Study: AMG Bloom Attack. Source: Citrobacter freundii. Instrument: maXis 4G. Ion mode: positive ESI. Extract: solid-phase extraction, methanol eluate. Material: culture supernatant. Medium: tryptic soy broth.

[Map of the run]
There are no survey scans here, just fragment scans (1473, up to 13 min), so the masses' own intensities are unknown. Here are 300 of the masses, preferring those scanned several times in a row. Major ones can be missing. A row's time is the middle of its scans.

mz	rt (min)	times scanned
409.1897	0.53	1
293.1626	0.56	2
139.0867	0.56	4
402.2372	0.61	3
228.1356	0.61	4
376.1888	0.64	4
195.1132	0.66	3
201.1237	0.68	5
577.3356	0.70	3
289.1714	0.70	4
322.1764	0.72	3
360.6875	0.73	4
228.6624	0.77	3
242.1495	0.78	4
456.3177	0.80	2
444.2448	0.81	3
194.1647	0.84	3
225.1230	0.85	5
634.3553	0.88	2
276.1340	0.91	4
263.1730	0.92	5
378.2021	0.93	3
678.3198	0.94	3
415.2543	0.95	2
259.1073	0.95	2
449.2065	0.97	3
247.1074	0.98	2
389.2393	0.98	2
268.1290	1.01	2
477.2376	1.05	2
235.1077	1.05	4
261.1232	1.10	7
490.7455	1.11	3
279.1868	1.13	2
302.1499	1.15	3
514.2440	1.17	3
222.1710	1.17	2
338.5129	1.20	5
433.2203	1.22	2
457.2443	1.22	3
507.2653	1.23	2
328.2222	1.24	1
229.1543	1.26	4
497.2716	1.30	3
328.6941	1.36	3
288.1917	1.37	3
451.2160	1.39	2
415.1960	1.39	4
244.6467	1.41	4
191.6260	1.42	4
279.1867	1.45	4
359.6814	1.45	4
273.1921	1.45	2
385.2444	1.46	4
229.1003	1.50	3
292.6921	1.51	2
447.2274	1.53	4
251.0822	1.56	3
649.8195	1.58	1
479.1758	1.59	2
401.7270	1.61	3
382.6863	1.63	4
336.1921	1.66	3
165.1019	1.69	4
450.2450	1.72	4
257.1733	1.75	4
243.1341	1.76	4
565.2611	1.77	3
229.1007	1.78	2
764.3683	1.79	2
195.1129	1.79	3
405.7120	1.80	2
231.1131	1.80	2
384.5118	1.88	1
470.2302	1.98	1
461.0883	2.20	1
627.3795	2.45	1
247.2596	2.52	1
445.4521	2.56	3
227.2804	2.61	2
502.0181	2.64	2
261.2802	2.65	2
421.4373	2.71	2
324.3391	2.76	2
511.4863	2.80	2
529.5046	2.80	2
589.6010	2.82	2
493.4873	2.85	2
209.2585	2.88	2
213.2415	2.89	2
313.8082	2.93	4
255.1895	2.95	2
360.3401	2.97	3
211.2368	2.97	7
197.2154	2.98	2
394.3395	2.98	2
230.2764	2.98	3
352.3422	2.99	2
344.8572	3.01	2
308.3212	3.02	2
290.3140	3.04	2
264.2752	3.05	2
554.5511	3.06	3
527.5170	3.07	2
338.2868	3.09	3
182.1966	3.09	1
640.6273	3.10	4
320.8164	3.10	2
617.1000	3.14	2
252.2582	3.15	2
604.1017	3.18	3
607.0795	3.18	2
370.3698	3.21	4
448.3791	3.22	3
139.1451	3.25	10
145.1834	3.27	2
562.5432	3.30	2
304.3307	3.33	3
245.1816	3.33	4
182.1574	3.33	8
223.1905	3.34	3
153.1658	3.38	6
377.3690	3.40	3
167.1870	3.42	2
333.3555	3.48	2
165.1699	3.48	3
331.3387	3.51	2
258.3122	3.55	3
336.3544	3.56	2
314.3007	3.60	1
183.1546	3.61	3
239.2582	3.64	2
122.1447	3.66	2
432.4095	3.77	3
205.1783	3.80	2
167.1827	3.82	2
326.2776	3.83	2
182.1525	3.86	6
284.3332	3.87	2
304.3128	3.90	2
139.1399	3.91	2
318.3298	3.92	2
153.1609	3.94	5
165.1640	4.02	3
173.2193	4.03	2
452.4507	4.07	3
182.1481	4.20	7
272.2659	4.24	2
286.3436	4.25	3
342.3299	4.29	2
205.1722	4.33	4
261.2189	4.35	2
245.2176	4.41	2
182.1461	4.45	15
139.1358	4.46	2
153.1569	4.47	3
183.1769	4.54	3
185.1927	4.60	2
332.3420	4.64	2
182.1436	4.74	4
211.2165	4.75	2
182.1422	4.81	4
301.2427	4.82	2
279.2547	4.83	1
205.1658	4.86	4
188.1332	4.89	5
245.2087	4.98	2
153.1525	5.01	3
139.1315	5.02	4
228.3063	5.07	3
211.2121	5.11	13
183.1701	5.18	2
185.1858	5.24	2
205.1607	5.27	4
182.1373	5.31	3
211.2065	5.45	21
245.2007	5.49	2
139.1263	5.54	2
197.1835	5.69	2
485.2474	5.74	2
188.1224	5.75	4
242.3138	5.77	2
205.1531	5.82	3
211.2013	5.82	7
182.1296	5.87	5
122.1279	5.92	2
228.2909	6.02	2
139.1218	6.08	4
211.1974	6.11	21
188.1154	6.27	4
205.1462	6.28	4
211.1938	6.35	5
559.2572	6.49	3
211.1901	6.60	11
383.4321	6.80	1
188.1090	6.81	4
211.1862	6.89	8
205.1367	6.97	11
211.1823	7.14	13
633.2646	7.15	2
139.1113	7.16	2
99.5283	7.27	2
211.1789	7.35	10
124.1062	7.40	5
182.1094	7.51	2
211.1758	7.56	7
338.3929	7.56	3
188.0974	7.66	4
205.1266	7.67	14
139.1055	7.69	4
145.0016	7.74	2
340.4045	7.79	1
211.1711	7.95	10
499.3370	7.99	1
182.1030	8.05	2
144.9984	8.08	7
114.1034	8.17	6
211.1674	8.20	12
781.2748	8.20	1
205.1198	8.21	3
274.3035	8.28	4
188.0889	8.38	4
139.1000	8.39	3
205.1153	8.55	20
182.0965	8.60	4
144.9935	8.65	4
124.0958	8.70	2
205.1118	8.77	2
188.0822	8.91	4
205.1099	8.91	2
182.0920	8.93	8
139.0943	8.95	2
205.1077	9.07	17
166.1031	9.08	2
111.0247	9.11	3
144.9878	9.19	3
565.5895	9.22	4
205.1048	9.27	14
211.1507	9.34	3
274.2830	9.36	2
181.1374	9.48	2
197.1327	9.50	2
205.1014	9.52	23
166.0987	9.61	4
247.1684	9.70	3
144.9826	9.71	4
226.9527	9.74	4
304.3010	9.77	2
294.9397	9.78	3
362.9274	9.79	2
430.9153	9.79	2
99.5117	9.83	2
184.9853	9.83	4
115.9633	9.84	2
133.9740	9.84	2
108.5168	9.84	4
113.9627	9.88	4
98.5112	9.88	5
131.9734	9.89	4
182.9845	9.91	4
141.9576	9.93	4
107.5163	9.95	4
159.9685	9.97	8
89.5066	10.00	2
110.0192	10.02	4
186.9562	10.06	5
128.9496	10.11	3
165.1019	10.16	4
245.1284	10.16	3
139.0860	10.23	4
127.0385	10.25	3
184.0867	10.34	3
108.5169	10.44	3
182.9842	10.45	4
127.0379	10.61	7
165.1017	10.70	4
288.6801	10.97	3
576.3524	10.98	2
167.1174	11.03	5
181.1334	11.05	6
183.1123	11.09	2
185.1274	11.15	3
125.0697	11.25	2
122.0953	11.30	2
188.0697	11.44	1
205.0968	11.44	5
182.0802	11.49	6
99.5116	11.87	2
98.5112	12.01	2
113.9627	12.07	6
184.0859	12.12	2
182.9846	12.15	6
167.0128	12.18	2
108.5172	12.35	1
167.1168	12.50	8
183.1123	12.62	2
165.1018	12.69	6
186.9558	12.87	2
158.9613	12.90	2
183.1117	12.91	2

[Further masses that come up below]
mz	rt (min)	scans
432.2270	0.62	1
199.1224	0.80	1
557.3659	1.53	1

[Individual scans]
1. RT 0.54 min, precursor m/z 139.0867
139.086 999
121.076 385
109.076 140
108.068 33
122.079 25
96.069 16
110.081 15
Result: Ion C7H11N2O+, likely [M+H]+ of C7H10N2O; structure open.
Ranked candidates for C7H10N2O [M+H]+: 2-(3-methylpyrazin-2-yl)ethanol, Cc1nccnc1CCO 0.24; 2-(6-methylpyrazin-2-yl)ethanol, Cc1cncc(CCO)n1 0.21; 2-(5-methylpyrazin-2-yl)ethanol, Cc1cnc(CCO)cn1 0.05; 3-(2-methyl-1H-imidazol-5-yl)prop-2-en-1-ol, Cc1ncc(C=CCO)[nH]1 0.03; not listed 0.47
Assigned peaks: 139.086: precursor; 121.076: C7H9N2+ (H2O lost); 109.076: C6H9N2+ (CH2O lost)

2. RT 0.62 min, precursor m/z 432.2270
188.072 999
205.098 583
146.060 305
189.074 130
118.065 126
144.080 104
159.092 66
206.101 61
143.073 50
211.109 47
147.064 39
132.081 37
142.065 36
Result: [M+H]+ of C21H29N5O5; a weak lead is CC(C)CC(NC(=O)C(N)CC(N)=O)C(=O)NC(Cc1c[nH]c2ccccc12)C(=O)O or something close to it.
Ranked candidates for C21H29N5O5 [M+H]+: CC(C)CC(NC(=O)C(N)CC(N)=O)C(=O)NC(Cc1c[nH]c2ccccc12)C(=O)O 0.23; CCC(C)C(NC(=O)C(N)CC(N)=O)C(=O)NC(Cc1c[nH]c2ccccc12)C(=O)O 0.07; not listed 0.70
Assigned peaks: 205.098: C11H13N2O2+; 188.072: C11H10NO2+; 159.092: C10H11N2+; 146.060: C9H8NO+; 144.080: C10H10N+; 118.065: C8H8N+

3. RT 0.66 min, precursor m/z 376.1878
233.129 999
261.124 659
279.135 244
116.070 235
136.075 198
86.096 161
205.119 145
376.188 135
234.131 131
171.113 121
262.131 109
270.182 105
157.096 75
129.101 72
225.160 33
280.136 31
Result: [M+H]+ of C19H25N3O5; probably Pro-Tyr-Pro, O=C(NC(Cc1ccc(O)cc1)C(=O)N1CCCC1C(=O)O)C1CCCN1 or a near isomer.
Assigned peaks: 376.188: precursor; 279.135: C14H19N2O4+ (C5H7NO lost); 261.124: C14H17N2O3+; 233.129: C13H17N2O2+; 205.119: C8H17N2O4+; 171.113: C8H15N2O2+; 157.096: C7H13N2O2+; 136.075: C8H10NO+; 129.101: C6H13N2O+; 116.070: C5H10NO2+; 86.096: C5H12N+

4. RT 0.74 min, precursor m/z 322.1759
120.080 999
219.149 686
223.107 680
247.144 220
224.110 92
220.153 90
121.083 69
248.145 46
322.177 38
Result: [M+H]+ of C16H23N3O4; probably Val-Phe-Gly, CC(C)C(N)C(=O)NC(Cc1ccccc1)C(=O)NCC(=O)O or a near isomer.
Assigned peaks: 247.144: C14H19N2O2+ (C2H5NO2 lost); 223.107: C11H15N2O3+ (C5H9NO lost); 219.149: C13H19N2O+; 120.080: C8H10N+

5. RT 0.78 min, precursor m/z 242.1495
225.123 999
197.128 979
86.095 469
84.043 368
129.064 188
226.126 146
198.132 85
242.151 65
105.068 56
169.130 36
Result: [M+H]+ of C11H19N3O3; a weak lead is CC(C)CC1NC(=O)C(CCC(N)=O)NC1=O or something close to it. Class: Carboxylic acids and derivatives.
Assigned peaks: 242.151: precursor; 225.123: C11H17N2O3+ (NH3 lost); 197.128: C10H17N2O2+ (CH3NO lost); 129.064: C5H9N2O2+; 105.068: C8H9+; 86.095: C5H12N+; 84.043: C4H6NO+

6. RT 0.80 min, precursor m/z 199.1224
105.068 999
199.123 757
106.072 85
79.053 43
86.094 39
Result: Tentatively 1-[(3-methylphenyl)methyl]pyridin-1-ium-2-amine, Cc1cccc(C[n+]2ccccc2N)c1 (C13H15N2, [M]+). Class: Benzene and substituted derivatives.
Ranked candidates: 1-[(3-methylphenyl)methyl]pyridin-1-ium-2-amine, Cc1cccc(C[n+]2ccccc2N)c1 as [M]+ 0.65; 1-[(3-methylphenyl)methyl]pyridin-4-imine, Cc1cccc(Cn2ccc(=N)cc2)c1 as [M]+ 0.10; not listed 0.25
Assigned peaks: 199.123: precursor; 105.068: C8H9+ (C5H6N2 lost); 79.053: C6H7+

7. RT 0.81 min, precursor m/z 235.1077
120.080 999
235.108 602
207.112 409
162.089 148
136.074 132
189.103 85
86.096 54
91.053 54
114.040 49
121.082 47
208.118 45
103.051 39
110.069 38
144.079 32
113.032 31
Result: [M+H]+ of C12H14N2O3; probably CYCLO(-PHE-SER), O=C1NC(Cc2ccccc2)C(=O)NC1CO or a near isomer. Class: Carboxylic acids and derivatives.
Assigned peaks: 235.108: precursor; 207.112: C11H15N2O2+ (CO lost); 189.103: C11H13N2O+ (CH2O2 lost); 162.089: C10H12NO+ (C2H3NO2 lost); 136.074: C8H10NO+ (C4H5NO2 lost); 120.080: C8H10N+; 91.053: C7H7+

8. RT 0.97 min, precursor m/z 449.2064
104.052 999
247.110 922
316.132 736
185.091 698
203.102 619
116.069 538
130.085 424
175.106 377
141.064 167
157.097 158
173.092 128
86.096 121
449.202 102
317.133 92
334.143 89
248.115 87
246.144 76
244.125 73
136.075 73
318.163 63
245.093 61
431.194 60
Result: [M+H]+ of C18H32N4O7S; a weak lead is CSCCC(NC(=O)C(NC(=O)C(N)C(C)O)C(C)O)C(=O)N1CCCC1C(=O)O or something close to it.
Assigned peaks: 449.202: precursor; 431.194: C18H31N4O6S+ (H2O lost); 334.143: C13H24N3O5S+; 316.132: C13H22N3O4S+; 247.110: C10H19N2O3S+; 246.144: C10H20N3O4+; 203.102: C8H15N2O4+; 185.091: C8H13N2O3+; 175.106: C7H15N2O3+; 173.092: C7H13N2O3+; 157.097: C7H13N2O2+; 141.064: C6H9N2O2+; 136.075: C8H10NO+; 130.085: C6H12NO2+; 116.069: C5H10NO2+; 104.052: C4H10NS+; 86.096: C5H12N+

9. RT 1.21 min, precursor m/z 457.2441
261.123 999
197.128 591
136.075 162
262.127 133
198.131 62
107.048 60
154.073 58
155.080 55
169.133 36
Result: [M+H]+ of C24H32N4O5; a weak lead is Mabetailiamide, CC(C)C1NC(=O)C2CCCN2C(=O)C(Cc2ccc(O)cc2)NC(=O)C2CCCN2C1=O or something close to it.
Assigned peaks: 261.123: C14H17N2O3+; 197.128: C10H17N2O2+; 155.080: C7H11N2O2+; 136.075: C8H10NO+; 107.048: C7H7O+

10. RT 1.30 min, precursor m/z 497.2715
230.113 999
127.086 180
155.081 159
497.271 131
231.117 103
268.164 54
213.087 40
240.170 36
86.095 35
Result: [M+H]+ of C22H36N6O7; a weak lead is CCC(C)C(NC(=O)C1CCCN1C(=O)CN)C(=O)N1CCCC1C(=O)NC(CC(N)=O)C(=O)O or something close to it. Class: Polypeptides.
Assigned peaks: 497.271: precursor; 268.164: C13H22N3O3+; 230.113: C9H16N3O4+; 155.081: C7H11N2O2+; 127.086: C6H11N2O+

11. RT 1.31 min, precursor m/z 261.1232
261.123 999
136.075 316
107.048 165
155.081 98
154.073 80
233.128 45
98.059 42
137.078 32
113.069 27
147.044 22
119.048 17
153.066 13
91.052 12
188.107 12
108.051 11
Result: Putatively cyclo(tyrosyl-prolyl) (C14H16N2O3, [M+H]+): O=C1C(Cc2ccc(O)cc2)N=C(O)C2CCCN12.
Assigned peaks: 261.123: precursor; 233.128: C13H17N2O2+ (CO lost); 188.107: C12H14NO+ (C2H3NO2 lost); 155.081: C7H11N2O2+ (*C1N=C(O)C2CCCN2C1=O); 153.066: C7H9N2O2+ (*C1N=C(O)C2CCCN2C1=O); 147.044: C9H7O2+; 136.075: C8H10NO+ tyrosine immonium; 119.048: C8H7O+; 113.069: C5H9N2O+; 107.048: C7H7O+ hydroxybenzyl; 98.059: C5H8NO+

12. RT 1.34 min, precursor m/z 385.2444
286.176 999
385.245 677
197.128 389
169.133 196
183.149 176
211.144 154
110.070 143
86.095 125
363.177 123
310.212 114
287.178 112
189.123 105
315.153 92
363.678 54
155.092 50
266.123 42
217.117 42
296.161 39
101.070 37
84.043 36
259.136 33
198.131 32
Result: Ion C18H33N4O5+, likely [M+H]+ of C18H32N4O5; structure open. Class: Polypeptides.
Ranked candidates for C18H32N4O5 [M+H]+: CC(C)CC(NC(=O)C1CCCN1C(=O)C(N)C(C)C)C(=O)NCC(=O)O (in silico) 0.15; CCC(C)C(NC(=O)C1CCCN1C(=O)C(N)C(C)C)C(=O)NCC(=O)O (in silico) 0.04; not listed 0.81
Assigned peaks: 385.245: precursor; 310.212: C16H28N3O3+ (C2H5NO2 lost); 286.176: C13H24N3O4+ (C5H9NO lost); 217.117: C9H17N2O4+; 211.144: C11H19N2O2+; 197.128: C10H17N2O2+; 189.123: C8H17N2O3+; 183.149: C10H19N2O+; 169.133: C9H17N2O+; 155.092: C6H11N4O+; 110.070: C5H8N3+; 86.095: C5H12N+

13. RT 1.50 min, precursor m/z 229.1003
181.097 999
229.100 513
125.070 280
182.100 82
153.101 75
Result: [M+H]+ of C10H16N2O2S; a weak lead is cyclo(methionylpropyl), CSCCC1NC(=O)C2CCCN2C1=O or something close to it.
Assigned peaks: 229.100: precursor; 181.097: C9H13N2O2+ (CH4S lost); 153.101: C8H13N2O+ (C2H4OS lost); 125.070: C6H9N2O+

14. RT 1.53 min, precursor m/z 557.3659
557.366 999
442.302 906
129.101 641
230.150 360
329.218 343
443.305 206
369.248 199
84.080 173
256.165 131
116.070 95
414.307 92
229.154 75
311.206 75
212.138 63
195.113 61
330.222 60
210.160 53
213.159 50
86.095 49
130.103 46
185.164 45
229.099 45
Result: [M+H]+ of C26H48N6O7; a weak lead is CCC(C)C(NC(=O)C(NC(=O)C(CCCCN)NC(=O)C(N)C(C)O)C(C)C)C(=O)N1CCCC1C(=O)O or something close to it.
Ranked candidates for C26H48N6O7 [M+H]+: CCC(C)C(NC(=O)C(NC(=O)C(CCCCN)NC(=O)C(N)C(C)O)C(C)C)C(=O)N1CCCC1C(=O)O 0.16; not listed 0.84
Assigned peaks: 557.366: precursor; 442.302: C21H40N5O5+; 329.218: C15H29N4O4+; 256.165: C12H22N3O3+; 230.150: C10H20N3O3+; 229.154: C11H21N2O3+; 229.099: C18H13+; 213.159: C11H21N2O2+; 212.138: C10H18N3O2+; 210.160: C11H20N3O+; 195.113: C10H15N2O2+; 185.164: C10H21N2O+; 129.101: C6H13N2O+; 116.070: C5H10NO2+; 86.095: C5H12N+; 84.080: C5H10N+

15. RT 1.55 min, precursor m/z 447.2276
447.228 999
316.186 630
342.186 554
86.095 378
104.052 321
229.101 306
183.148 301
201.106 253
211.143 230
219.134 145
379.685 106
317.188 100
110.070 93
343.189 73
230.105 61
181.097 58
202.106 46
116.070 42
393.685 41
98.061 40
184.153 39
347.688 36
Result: Ion C19H35N4O6S+, likely [M+H]+ of C19H34N4O6S; structure open.
Ranked candidates for C19H34N4O6S [M+H]+: CSCCC(N)C(=O)N1CCCC1C(=O)NC(CC(C)C)C(=O)NC(CO)C(=O)O (in silico) 0.08; CCC(C)C(NC(=O)C1CCCN1C(=O)C(N)CCSC)C(=O)NC(CO)C(=O)O (in silico) 0.07; not listed 0.85
Assigned peaks: 447.228: precursor; 342.186: C16H28N3O3S+; 219.134: C9H19N2O4+; 211.143: C11H19N2O2+; 201.106: C9H17N2OS+; 183.148: C10H19N2O+; 181.097: C9H13N2O2+; 116.070: C5H10NO2+; 110.070: C5H8N3+; 104.052: C4H10NS+; 98.061: C5H8NO+; 86.095: C5H12N+

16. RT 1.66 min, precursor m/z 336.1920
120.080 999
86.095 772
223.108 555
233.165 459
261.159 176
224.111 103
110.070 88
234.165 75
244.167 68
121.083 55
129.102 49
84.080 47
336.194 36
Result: [M+H]+ of C17H25N3O4; a weak lead is Leu-Phe-Gly, CC(C)CC(N)C(=O)NC(Cc1ccccc1)C(=O)NCC(=O)O or something close to it. Class: Polypeptides.
Ranked candidates for C17H25N3O4 [M+H]+: Leu-Phe-Gly, CC(C)CC(N)C(=O)NC(Cc1ccccc1)C(=O)NCC(=O)O 0.38; Ile-Phe-Gly, CCC(C)C(N)C(=O)NC(Cc1ccccc1)C(=O)NCC(=O)O 0.07; not listed 0.55
Assigned peaks: 336.194: precursor; 261.159: C15H21N2O2+ (C2H5NO2 lost); 233.165: C14H21N2O+; 223.108: C11H15N2O3+; 129.102: C6H13N2O+; 120.080: C8H10N+; 110.070: C5H8N3+; 86.095: C5H12N+; 84.080: C5H10N+

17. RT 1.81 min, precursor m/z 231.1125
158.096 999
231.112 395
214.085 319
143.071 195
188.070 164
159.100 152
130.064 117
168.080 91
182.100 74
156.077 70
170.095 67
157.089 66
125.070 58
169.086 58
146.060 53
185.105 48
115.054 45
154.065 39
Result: Tentative: Tetrahydroharman-3-carboxylic acid (C13H14N2O2, [M+H]+), CC1NC(C(=O)O)Cc2c1[nH]c1ccccc21, or a close isomer.
Assigned peaks: 231.112: precursor; 214.085: C13H12NO2+ (NH3 lost); 188.070: C11H10NO2+ (C2H5N lost); 185.105: C12H13N2+ (CH2O2 lost); 170.095: C12H12N+ (CH3NO2 lost); 168.080: C12H10N+ (CH5NO2 lost); 158.096: C11H12N+ (C2H3NO2 lost); 154.065: C11H8N+ (C2H7NO2 lost); 146.060: C9H8NO+ (C4H7NO lost); 130.064: C9H8N+; 115.054: C9H7+

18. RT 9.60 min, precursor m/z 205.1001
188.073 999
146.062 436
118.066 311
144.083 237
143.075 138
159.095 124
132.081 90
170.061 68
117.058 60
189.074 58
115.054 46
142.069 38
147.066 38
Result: Best formula C8H16N2O2S as [M+H]+; not identified further.
Assigned peaks: 188.073: C8H14NO2S+ (NH3 lost); 170.061: C8H12NOS+ (H2O + NH3 lost); 159.095: C7H15N2S+ (CH2O2 lost); 146.062: C6H12NOS+ (C2H5NO lost); 144.083: C7H14NS+ (CH3NO2 lost); 118.066: C8H8N+

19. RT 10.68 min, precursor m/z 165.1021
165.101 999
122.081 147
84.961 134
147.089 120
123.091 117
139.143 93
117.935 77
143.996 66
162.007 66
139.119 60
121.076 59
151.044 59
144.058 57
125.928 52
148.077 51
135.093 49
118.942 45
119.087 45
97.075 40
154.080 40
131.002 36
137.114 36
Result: Ion C9H13N2O+, likely [M+H]+ of C9H12N2O; structure open.

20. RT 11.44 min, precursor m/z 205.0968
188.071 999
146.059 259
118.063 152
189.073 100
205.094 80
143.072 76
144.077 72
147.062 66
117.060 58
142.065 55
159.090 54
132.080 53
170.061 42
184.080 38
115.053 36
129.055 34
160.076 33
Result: [M+H]+, C11H12N2O2, NC(Cc1c[nH]c2ccccc12)C(=O)O, Tryptophan [level 2] Could also be O=C(O)CNCc1c[nH]c2ccccc12.
Assigned peaks: 205.094: precursor; 188.071: C11H10NO2+ (NH3 lost); 170.061: C11H8NO+ (H2O + NH3 lost); 160.076: C10H10NO+ (CH3NO lost); 159.090: C10H11N2+ (CH2O2 lost); 146.059: C9H8NO+ (C2H5NO lost); 142.065: C10H8N+ (CH5NO2 lost); 132.080: C9H10N+ (C2H3NO2 lost); 118.063: C8H8N+ (C3H5NO2 lost); 115.053: C9H7+ (C2H6N2O2 lost)

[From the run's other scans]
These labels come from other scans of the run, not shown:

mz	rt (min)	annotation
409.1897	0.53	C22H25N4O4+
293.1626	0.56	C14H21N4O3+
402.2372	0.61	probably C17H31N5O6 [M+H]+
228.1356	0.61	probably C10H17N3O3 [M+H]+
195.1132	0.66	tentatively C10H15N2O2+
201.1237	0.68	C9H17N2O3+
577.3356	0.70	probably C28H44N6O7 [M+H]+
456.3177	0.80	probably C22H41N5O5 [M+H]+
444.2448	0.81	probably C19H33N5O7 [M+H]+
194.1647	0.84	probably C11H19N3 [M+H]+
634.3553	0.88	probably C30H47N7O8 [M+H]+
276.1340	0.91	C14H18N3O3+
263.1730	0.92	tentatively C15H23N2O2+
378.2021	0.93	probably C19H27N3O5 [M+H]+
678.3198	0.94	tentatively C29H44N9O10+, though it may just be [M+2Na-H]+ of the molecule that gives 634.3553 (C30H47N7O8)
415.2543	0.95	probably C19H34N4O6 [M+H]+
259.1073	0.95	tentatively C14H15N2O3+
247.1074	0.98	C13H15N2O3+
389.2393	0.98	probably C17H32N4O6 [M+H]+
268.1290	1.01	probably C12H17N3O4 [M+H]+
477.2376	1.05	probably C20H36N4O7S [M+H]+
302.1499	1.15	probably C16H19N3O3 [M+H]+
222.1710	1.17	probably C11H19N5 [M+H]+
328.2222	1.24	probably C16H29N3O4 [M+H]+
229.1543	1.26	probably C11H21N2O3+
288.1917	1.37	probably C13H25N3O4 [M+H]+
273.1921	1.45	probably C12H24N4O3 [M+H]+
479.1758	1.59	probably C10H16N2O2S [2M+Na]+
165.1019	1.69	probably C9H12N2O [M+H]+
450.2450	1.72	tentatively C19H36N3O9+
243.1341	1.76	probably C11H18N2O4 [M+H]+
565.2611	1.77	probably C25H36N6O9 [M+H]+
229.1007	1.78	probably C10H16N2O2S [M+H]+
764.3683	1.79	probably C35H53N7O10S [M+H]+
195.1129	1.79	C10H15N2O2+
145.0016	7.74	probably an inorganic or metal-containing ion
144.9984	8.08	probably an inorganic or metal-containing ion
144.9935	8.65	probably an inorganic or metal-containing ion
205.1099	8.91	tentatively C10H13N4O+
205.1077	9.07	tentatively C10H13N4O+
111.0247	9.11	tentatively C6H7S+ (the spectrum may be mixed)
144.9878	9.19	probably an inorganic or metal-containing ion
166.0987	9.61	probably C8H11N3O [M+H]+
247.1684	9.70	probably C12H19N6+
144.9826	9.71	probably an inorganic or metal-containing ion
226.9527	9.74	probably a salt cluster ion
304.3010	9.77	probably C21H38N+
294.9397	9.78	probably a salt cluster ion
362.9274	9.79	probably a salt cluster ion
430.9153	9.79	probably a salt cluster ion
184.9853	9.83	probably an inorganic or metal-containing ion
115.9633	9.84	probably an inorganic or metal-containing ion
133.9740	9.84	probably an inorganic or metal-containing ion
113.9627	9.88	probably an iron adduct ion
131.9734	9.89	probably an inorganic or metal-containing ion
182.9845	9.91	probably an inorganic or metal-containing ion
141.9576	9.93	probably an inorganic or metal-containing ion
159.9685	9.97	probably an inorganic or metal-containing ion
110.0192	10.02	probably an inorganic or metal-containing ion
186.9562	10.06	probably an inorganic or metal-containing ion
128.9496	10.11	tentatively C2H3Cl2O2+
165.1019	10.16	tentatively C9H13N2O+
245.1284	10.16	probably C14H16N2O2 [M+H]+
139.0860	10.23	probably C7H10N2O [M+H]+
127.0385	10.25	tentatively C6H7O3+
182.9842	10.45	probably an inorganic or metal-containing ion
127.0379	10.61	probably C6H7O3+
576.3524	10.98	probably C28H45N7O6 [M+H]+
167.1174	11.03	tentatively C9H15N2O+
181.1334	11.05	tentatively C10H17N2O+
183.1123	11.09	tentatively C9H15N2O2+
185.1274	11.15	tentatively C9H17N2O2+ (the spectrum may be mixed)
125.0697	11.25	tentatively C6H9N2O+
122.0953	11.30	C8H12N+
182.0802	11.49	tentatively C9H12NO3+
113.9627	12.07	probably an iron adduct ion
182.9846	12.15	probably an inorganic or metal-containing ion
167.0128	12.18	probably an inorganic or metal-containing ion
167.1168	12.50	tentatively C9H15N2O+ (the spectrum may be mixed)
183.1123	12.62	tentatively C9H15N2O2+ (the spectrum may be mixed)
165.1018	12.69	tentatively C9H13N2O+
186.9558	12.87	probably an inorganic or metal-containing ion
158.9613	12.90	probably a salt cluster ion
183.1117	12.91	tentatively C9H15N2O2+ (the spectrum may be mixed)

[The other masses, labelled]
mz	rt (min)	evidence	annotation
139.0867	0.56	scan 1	probably C7H10N2O [M+H]+
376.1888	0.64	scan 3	likely Pro-Tyr-Pro or an isomer, C19H25N3O5 [M+H]+
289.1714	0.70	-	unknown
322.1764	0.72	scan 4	likely Val-Phe-Gly or an isomer, C16H23N3O4 [M+H]+
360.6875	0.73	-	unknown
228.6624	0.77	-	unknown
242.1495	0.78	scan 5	tentatively CC(C)CC1NC(=O)C(CCC(N)=O)NC1=O or an isomer, C11H19N3O3 [M+H]+
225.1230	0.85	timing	probably [M+H-NH3]+ of the molecule that gives 242.1495 (tentatively CC(C)CC1NC(=O)C(CCC(N)=O)NC1=O or an isomer)
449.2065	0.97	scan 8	tentatively CSCCC(NC(=O)C(NC(=O)C(N)C(C)O)C(C)O)C(=O)N1CCCC1C(=O)O or an isomer, C18H32N4O7S [M+H]+
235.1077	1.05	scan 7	likely CYCLO(-PHE-SER) or an isomer, C12H14N2O3 [M+H]+
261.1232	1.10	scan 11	putatively cyclo(tyrosyl-prolyl), C14H16N2O3 [M+H]+
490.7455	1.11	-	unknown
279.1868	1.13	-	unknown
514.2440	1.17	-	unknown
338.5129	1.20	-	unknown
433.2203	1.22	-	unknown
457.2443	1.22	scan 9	tentatively Mabetailiamide or an isomer, C24H32N4O5 [M+H]+
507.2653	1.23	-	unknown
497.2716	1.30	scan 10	tentatively CCC(C)C(NC(=O)C1CCCN1C(=O)CN)C(=O)N1CCCC1C(=O)NC(CC(N)=O)C(=O)O or an isomer, C22H36N6O7 [M+H]+
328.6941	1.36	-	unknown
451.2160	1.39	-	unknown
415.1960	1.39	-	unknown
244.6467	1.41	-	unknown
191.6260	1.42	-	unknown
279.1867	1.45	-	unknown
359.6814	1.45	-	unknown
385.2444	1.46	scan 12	probably C18H32N4O5 [M+H]+
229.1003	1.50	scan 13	tentatively cyclo(methionylpropyl) or an isomer, C10H16N2O2S [M+H]+
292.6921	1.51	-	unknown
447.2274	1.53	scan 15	probably C19H34N4O6S [M+H]+
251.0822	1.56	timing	probably [M+Na]+ of the molecule that gives 229.1003 (tentatively cyclo(methionylpropyl) or an isomer)
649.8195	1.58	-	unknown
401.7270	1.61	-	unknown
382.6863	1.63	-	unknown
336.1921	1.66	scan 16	tentatively Leu-Phe-Gly or an isomer, C17H25N3O4 [M+H]+
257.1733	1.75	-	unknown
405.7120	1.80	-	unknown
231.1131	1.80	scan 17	tentatively Tetrahydroharman-3-carboxylic acid or an isomer, C13H14N2O2 [M+H]+
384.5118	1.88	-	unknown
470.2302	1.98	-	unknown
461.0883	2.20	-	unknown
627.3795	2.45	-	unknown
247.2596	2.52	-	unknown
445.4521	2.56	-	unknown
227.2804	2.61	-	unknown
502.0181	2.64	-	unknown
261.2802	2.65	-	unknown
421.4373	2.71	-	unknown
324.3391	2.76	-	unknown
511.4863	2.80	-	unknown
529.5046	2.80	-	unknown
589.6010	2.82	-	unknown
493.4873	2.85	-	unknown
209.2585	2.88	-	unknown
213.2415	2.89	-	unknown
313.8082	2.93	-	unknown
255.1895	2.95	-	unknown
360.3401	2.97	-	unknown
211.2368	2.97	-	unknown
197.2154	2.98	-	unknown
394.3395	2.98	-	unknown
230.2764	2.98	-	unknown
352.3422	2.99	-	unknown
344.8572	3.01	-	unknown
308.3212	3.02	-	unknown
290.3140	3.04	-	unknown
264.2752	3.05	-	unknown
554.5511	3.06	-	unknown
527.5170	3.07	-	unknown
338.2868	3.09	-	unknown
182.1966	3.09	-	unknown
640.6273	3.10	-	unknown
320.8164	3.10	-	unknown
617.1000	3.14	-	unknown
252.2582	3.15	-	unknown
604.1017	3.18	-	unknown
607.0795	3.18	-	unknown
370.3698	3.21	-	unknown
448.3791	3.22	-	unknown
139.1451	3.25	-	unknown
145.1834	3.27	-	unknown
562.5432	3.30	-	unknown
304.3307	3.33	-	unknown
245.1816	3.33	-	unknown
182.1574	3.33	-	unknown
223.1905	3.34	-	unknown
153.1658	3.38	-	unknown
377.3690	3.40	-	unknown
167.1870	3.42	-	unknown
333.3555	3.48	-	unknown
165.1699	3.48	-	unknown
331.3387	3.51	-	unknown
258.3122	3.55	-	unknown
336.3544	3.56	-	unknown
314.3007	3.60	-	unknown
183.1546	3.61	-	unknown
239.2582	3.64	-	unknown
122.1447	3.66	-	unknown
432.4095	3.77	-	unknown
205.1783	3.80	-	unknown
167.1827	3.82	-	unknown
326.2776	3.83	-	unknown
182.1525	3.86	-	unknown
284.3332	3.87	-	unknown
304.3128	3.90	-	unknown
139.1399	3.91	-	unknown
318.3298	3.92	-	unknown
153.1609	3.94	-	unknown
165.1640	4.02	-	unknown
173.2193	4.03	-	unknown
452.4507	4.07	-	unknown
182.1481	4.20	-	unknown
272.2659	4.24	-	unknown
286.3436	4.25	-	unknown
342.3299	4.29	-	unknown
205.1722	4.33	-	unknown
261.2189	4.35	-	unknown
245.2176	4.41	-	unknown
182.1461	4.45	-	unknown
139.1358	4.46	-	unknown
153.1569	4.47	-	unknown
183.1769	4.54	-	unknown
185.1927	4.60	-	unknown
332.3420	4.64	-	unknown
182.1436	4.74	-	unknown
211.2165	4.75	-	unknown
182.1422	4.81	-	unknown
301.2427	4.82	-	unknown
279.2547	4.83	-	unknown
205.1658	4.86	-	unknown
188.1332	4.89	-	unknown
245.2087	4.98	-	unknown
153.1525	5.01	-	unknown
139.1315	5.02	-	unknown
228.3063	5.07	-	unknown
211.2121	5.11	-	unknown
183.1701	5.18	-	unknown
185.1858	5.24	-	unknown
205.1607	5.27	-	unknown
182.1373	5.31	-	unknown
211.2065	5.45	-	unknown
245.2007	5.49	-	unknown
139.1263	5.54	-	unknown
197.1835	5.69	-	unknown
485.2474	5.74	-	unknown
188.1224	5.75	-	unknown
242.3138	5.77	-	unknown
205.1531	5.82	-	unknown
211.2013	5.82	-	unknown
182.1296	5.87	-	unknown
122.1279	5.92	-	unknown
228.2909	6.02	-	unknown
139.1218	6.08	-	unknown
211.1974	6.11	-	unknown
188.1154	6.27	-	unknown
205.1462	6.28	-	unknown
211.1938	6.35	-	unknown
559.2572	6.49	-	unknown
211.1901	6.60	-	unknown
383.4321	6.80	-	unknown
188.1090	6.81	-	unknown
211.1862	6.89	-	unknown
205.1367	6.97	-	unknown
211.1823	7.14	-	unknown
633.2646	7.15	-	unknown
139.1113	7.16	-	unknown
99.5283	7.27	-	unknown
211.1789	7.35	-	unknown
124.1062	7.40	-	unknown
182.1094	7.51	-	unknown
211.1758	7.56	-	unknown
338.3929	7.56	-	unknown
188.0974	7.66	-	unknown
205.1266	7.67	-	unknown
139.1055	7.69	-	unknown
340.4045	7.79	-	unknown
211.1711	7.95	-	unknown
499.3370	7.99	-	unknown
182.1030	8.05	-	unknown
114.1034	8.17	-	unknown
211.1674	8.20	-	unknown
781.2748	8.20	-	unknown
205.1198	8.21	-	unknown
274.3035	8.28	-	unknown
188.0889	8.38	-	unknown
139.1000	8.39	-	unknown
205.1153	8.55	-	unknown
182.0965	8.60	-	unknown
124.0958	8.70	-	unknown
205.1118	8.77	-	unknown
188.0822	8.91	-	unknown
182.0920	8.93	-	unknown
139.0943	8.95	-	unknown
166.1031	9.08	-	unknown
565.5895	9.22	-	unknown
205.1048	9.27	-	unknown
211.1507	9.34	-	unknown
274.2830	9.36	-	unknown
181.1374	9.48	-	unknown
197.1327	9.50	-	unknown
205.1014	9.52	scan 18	probably C8H16N2O2S [M+H]+
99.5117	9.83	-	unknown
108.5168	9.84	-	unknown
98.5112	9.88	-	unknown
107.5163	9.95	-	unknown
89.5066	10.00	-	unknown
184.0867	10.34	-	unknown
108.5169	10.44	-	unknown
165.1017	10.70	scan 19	probably C9H12N2O [M+H]+
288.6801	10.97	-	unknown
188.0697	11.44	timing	probably [M+H-NH3]+ of the molecule that gives 205.0968 (putatively Tryptophan or an isomer)
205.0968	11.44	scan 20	putatively Tryptophan or an isomer, C11H12N2O2 [M+H]+
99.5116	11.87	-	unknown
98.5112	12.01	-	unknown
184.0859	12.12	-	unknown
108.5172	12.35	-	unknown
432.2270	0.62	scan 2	tentatively CC(C)CC(NC(=O)C(N)CC(N)=O)C(=O)NC(Cc1c[nH]c2ccccc12)C(=O)O or an isomer, C21H29N5O5 [M+H]+
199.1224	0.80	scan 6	tentatively 1-[(3-methylphenyl)methyl]pyridin-1-ium-2-amine, C13H15N2 [M]+
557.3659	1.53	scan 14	tentatively CCC(C)C(NC(=O)C(NC(=O)C(CCCCN)NC(=O)C(N)C(C)O)C(C)C)C(=O)N1CCCC1C(=O)O or an isomer, C26H48N6O7 [M+H]+

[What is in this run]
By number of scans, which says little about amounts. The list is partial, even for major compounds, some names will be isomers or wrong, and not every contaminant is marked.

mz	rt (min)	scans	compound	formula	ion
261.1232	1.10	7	putatively cyclo(tyrosyl-prolyl)	C14H16N2O3	[M+H]+
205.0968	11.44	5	putatively Tryptophan or an isomer	C11H12N2O2	[M+H]+
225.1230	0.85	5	tentatively CC(C)CC1NC(=O)C(CCC(N)=O)NC1=O or an isomer	C11H19N3O3	probably [M+H-NH3]+
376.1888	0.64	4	likely Pro-Tyr-Pro or an isomer	C19H25N3O5	[M+H]+
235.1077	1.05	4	likely CYCLO(-PHE-SER) or an isomer	C12H14N2O3	[M+H]+
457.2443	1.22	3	tentatively Mabetailiamide or an isomer	C24H32N4O5	[M+H]+
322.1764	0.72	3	likely Val-Phe-Gly or an isomer	C16H23N3O4	[M+H]+
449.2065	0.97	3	tentatively CSCCC(NC(=O)C(NC(=O)C(N)C(C)O)C(C)O)C(=O)N1CCCC1C(=O)O or an isomer	C18H32N4O7S	[M+H]+
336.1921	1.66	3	tentatively Leu-Phe-Gly or an isomer	C17H25N3O4	[M+H]+
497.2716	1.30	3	tentatively CCC(C)C(NC(=O)C1CCCN1C(=O)CN)C(=O)N1CCCC1C(=O)NC(CC(N)=O)C(=O)O or an isomer	C22H36N6O7	[M+H]+
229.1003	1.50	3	tentatively cyclo(methionylpropyl) or an isomer	C10H16N2O2S	[M+H]+
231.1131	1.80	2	tentatively Tetrahydroharman-3-carboxylic acid or an isomer	C13H14N2O2	[M+H]+
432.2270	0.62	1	tentatively CC(C)CC(NC(=O)C(N)CC(N)=O)C(=O)NC(Cc1c[nH]c2ccccc12)C(=O)O or an isomer	C21H29N5O5	[M+H]+
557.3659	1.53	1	tentatively CCC(C)C(NC(=O)C(NC(=O)C(CCCCN)NC(=O)C(N)C(C)O)C(C)C)C(=O)N1CCCC1C(=O)O or an isomer	C26H48N6O7	[M+H]+
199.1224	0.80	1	tentatively 1-[(3-methylphenyl)methyl]pyridin-1-ium-2-amine	C13H15N2	[M]+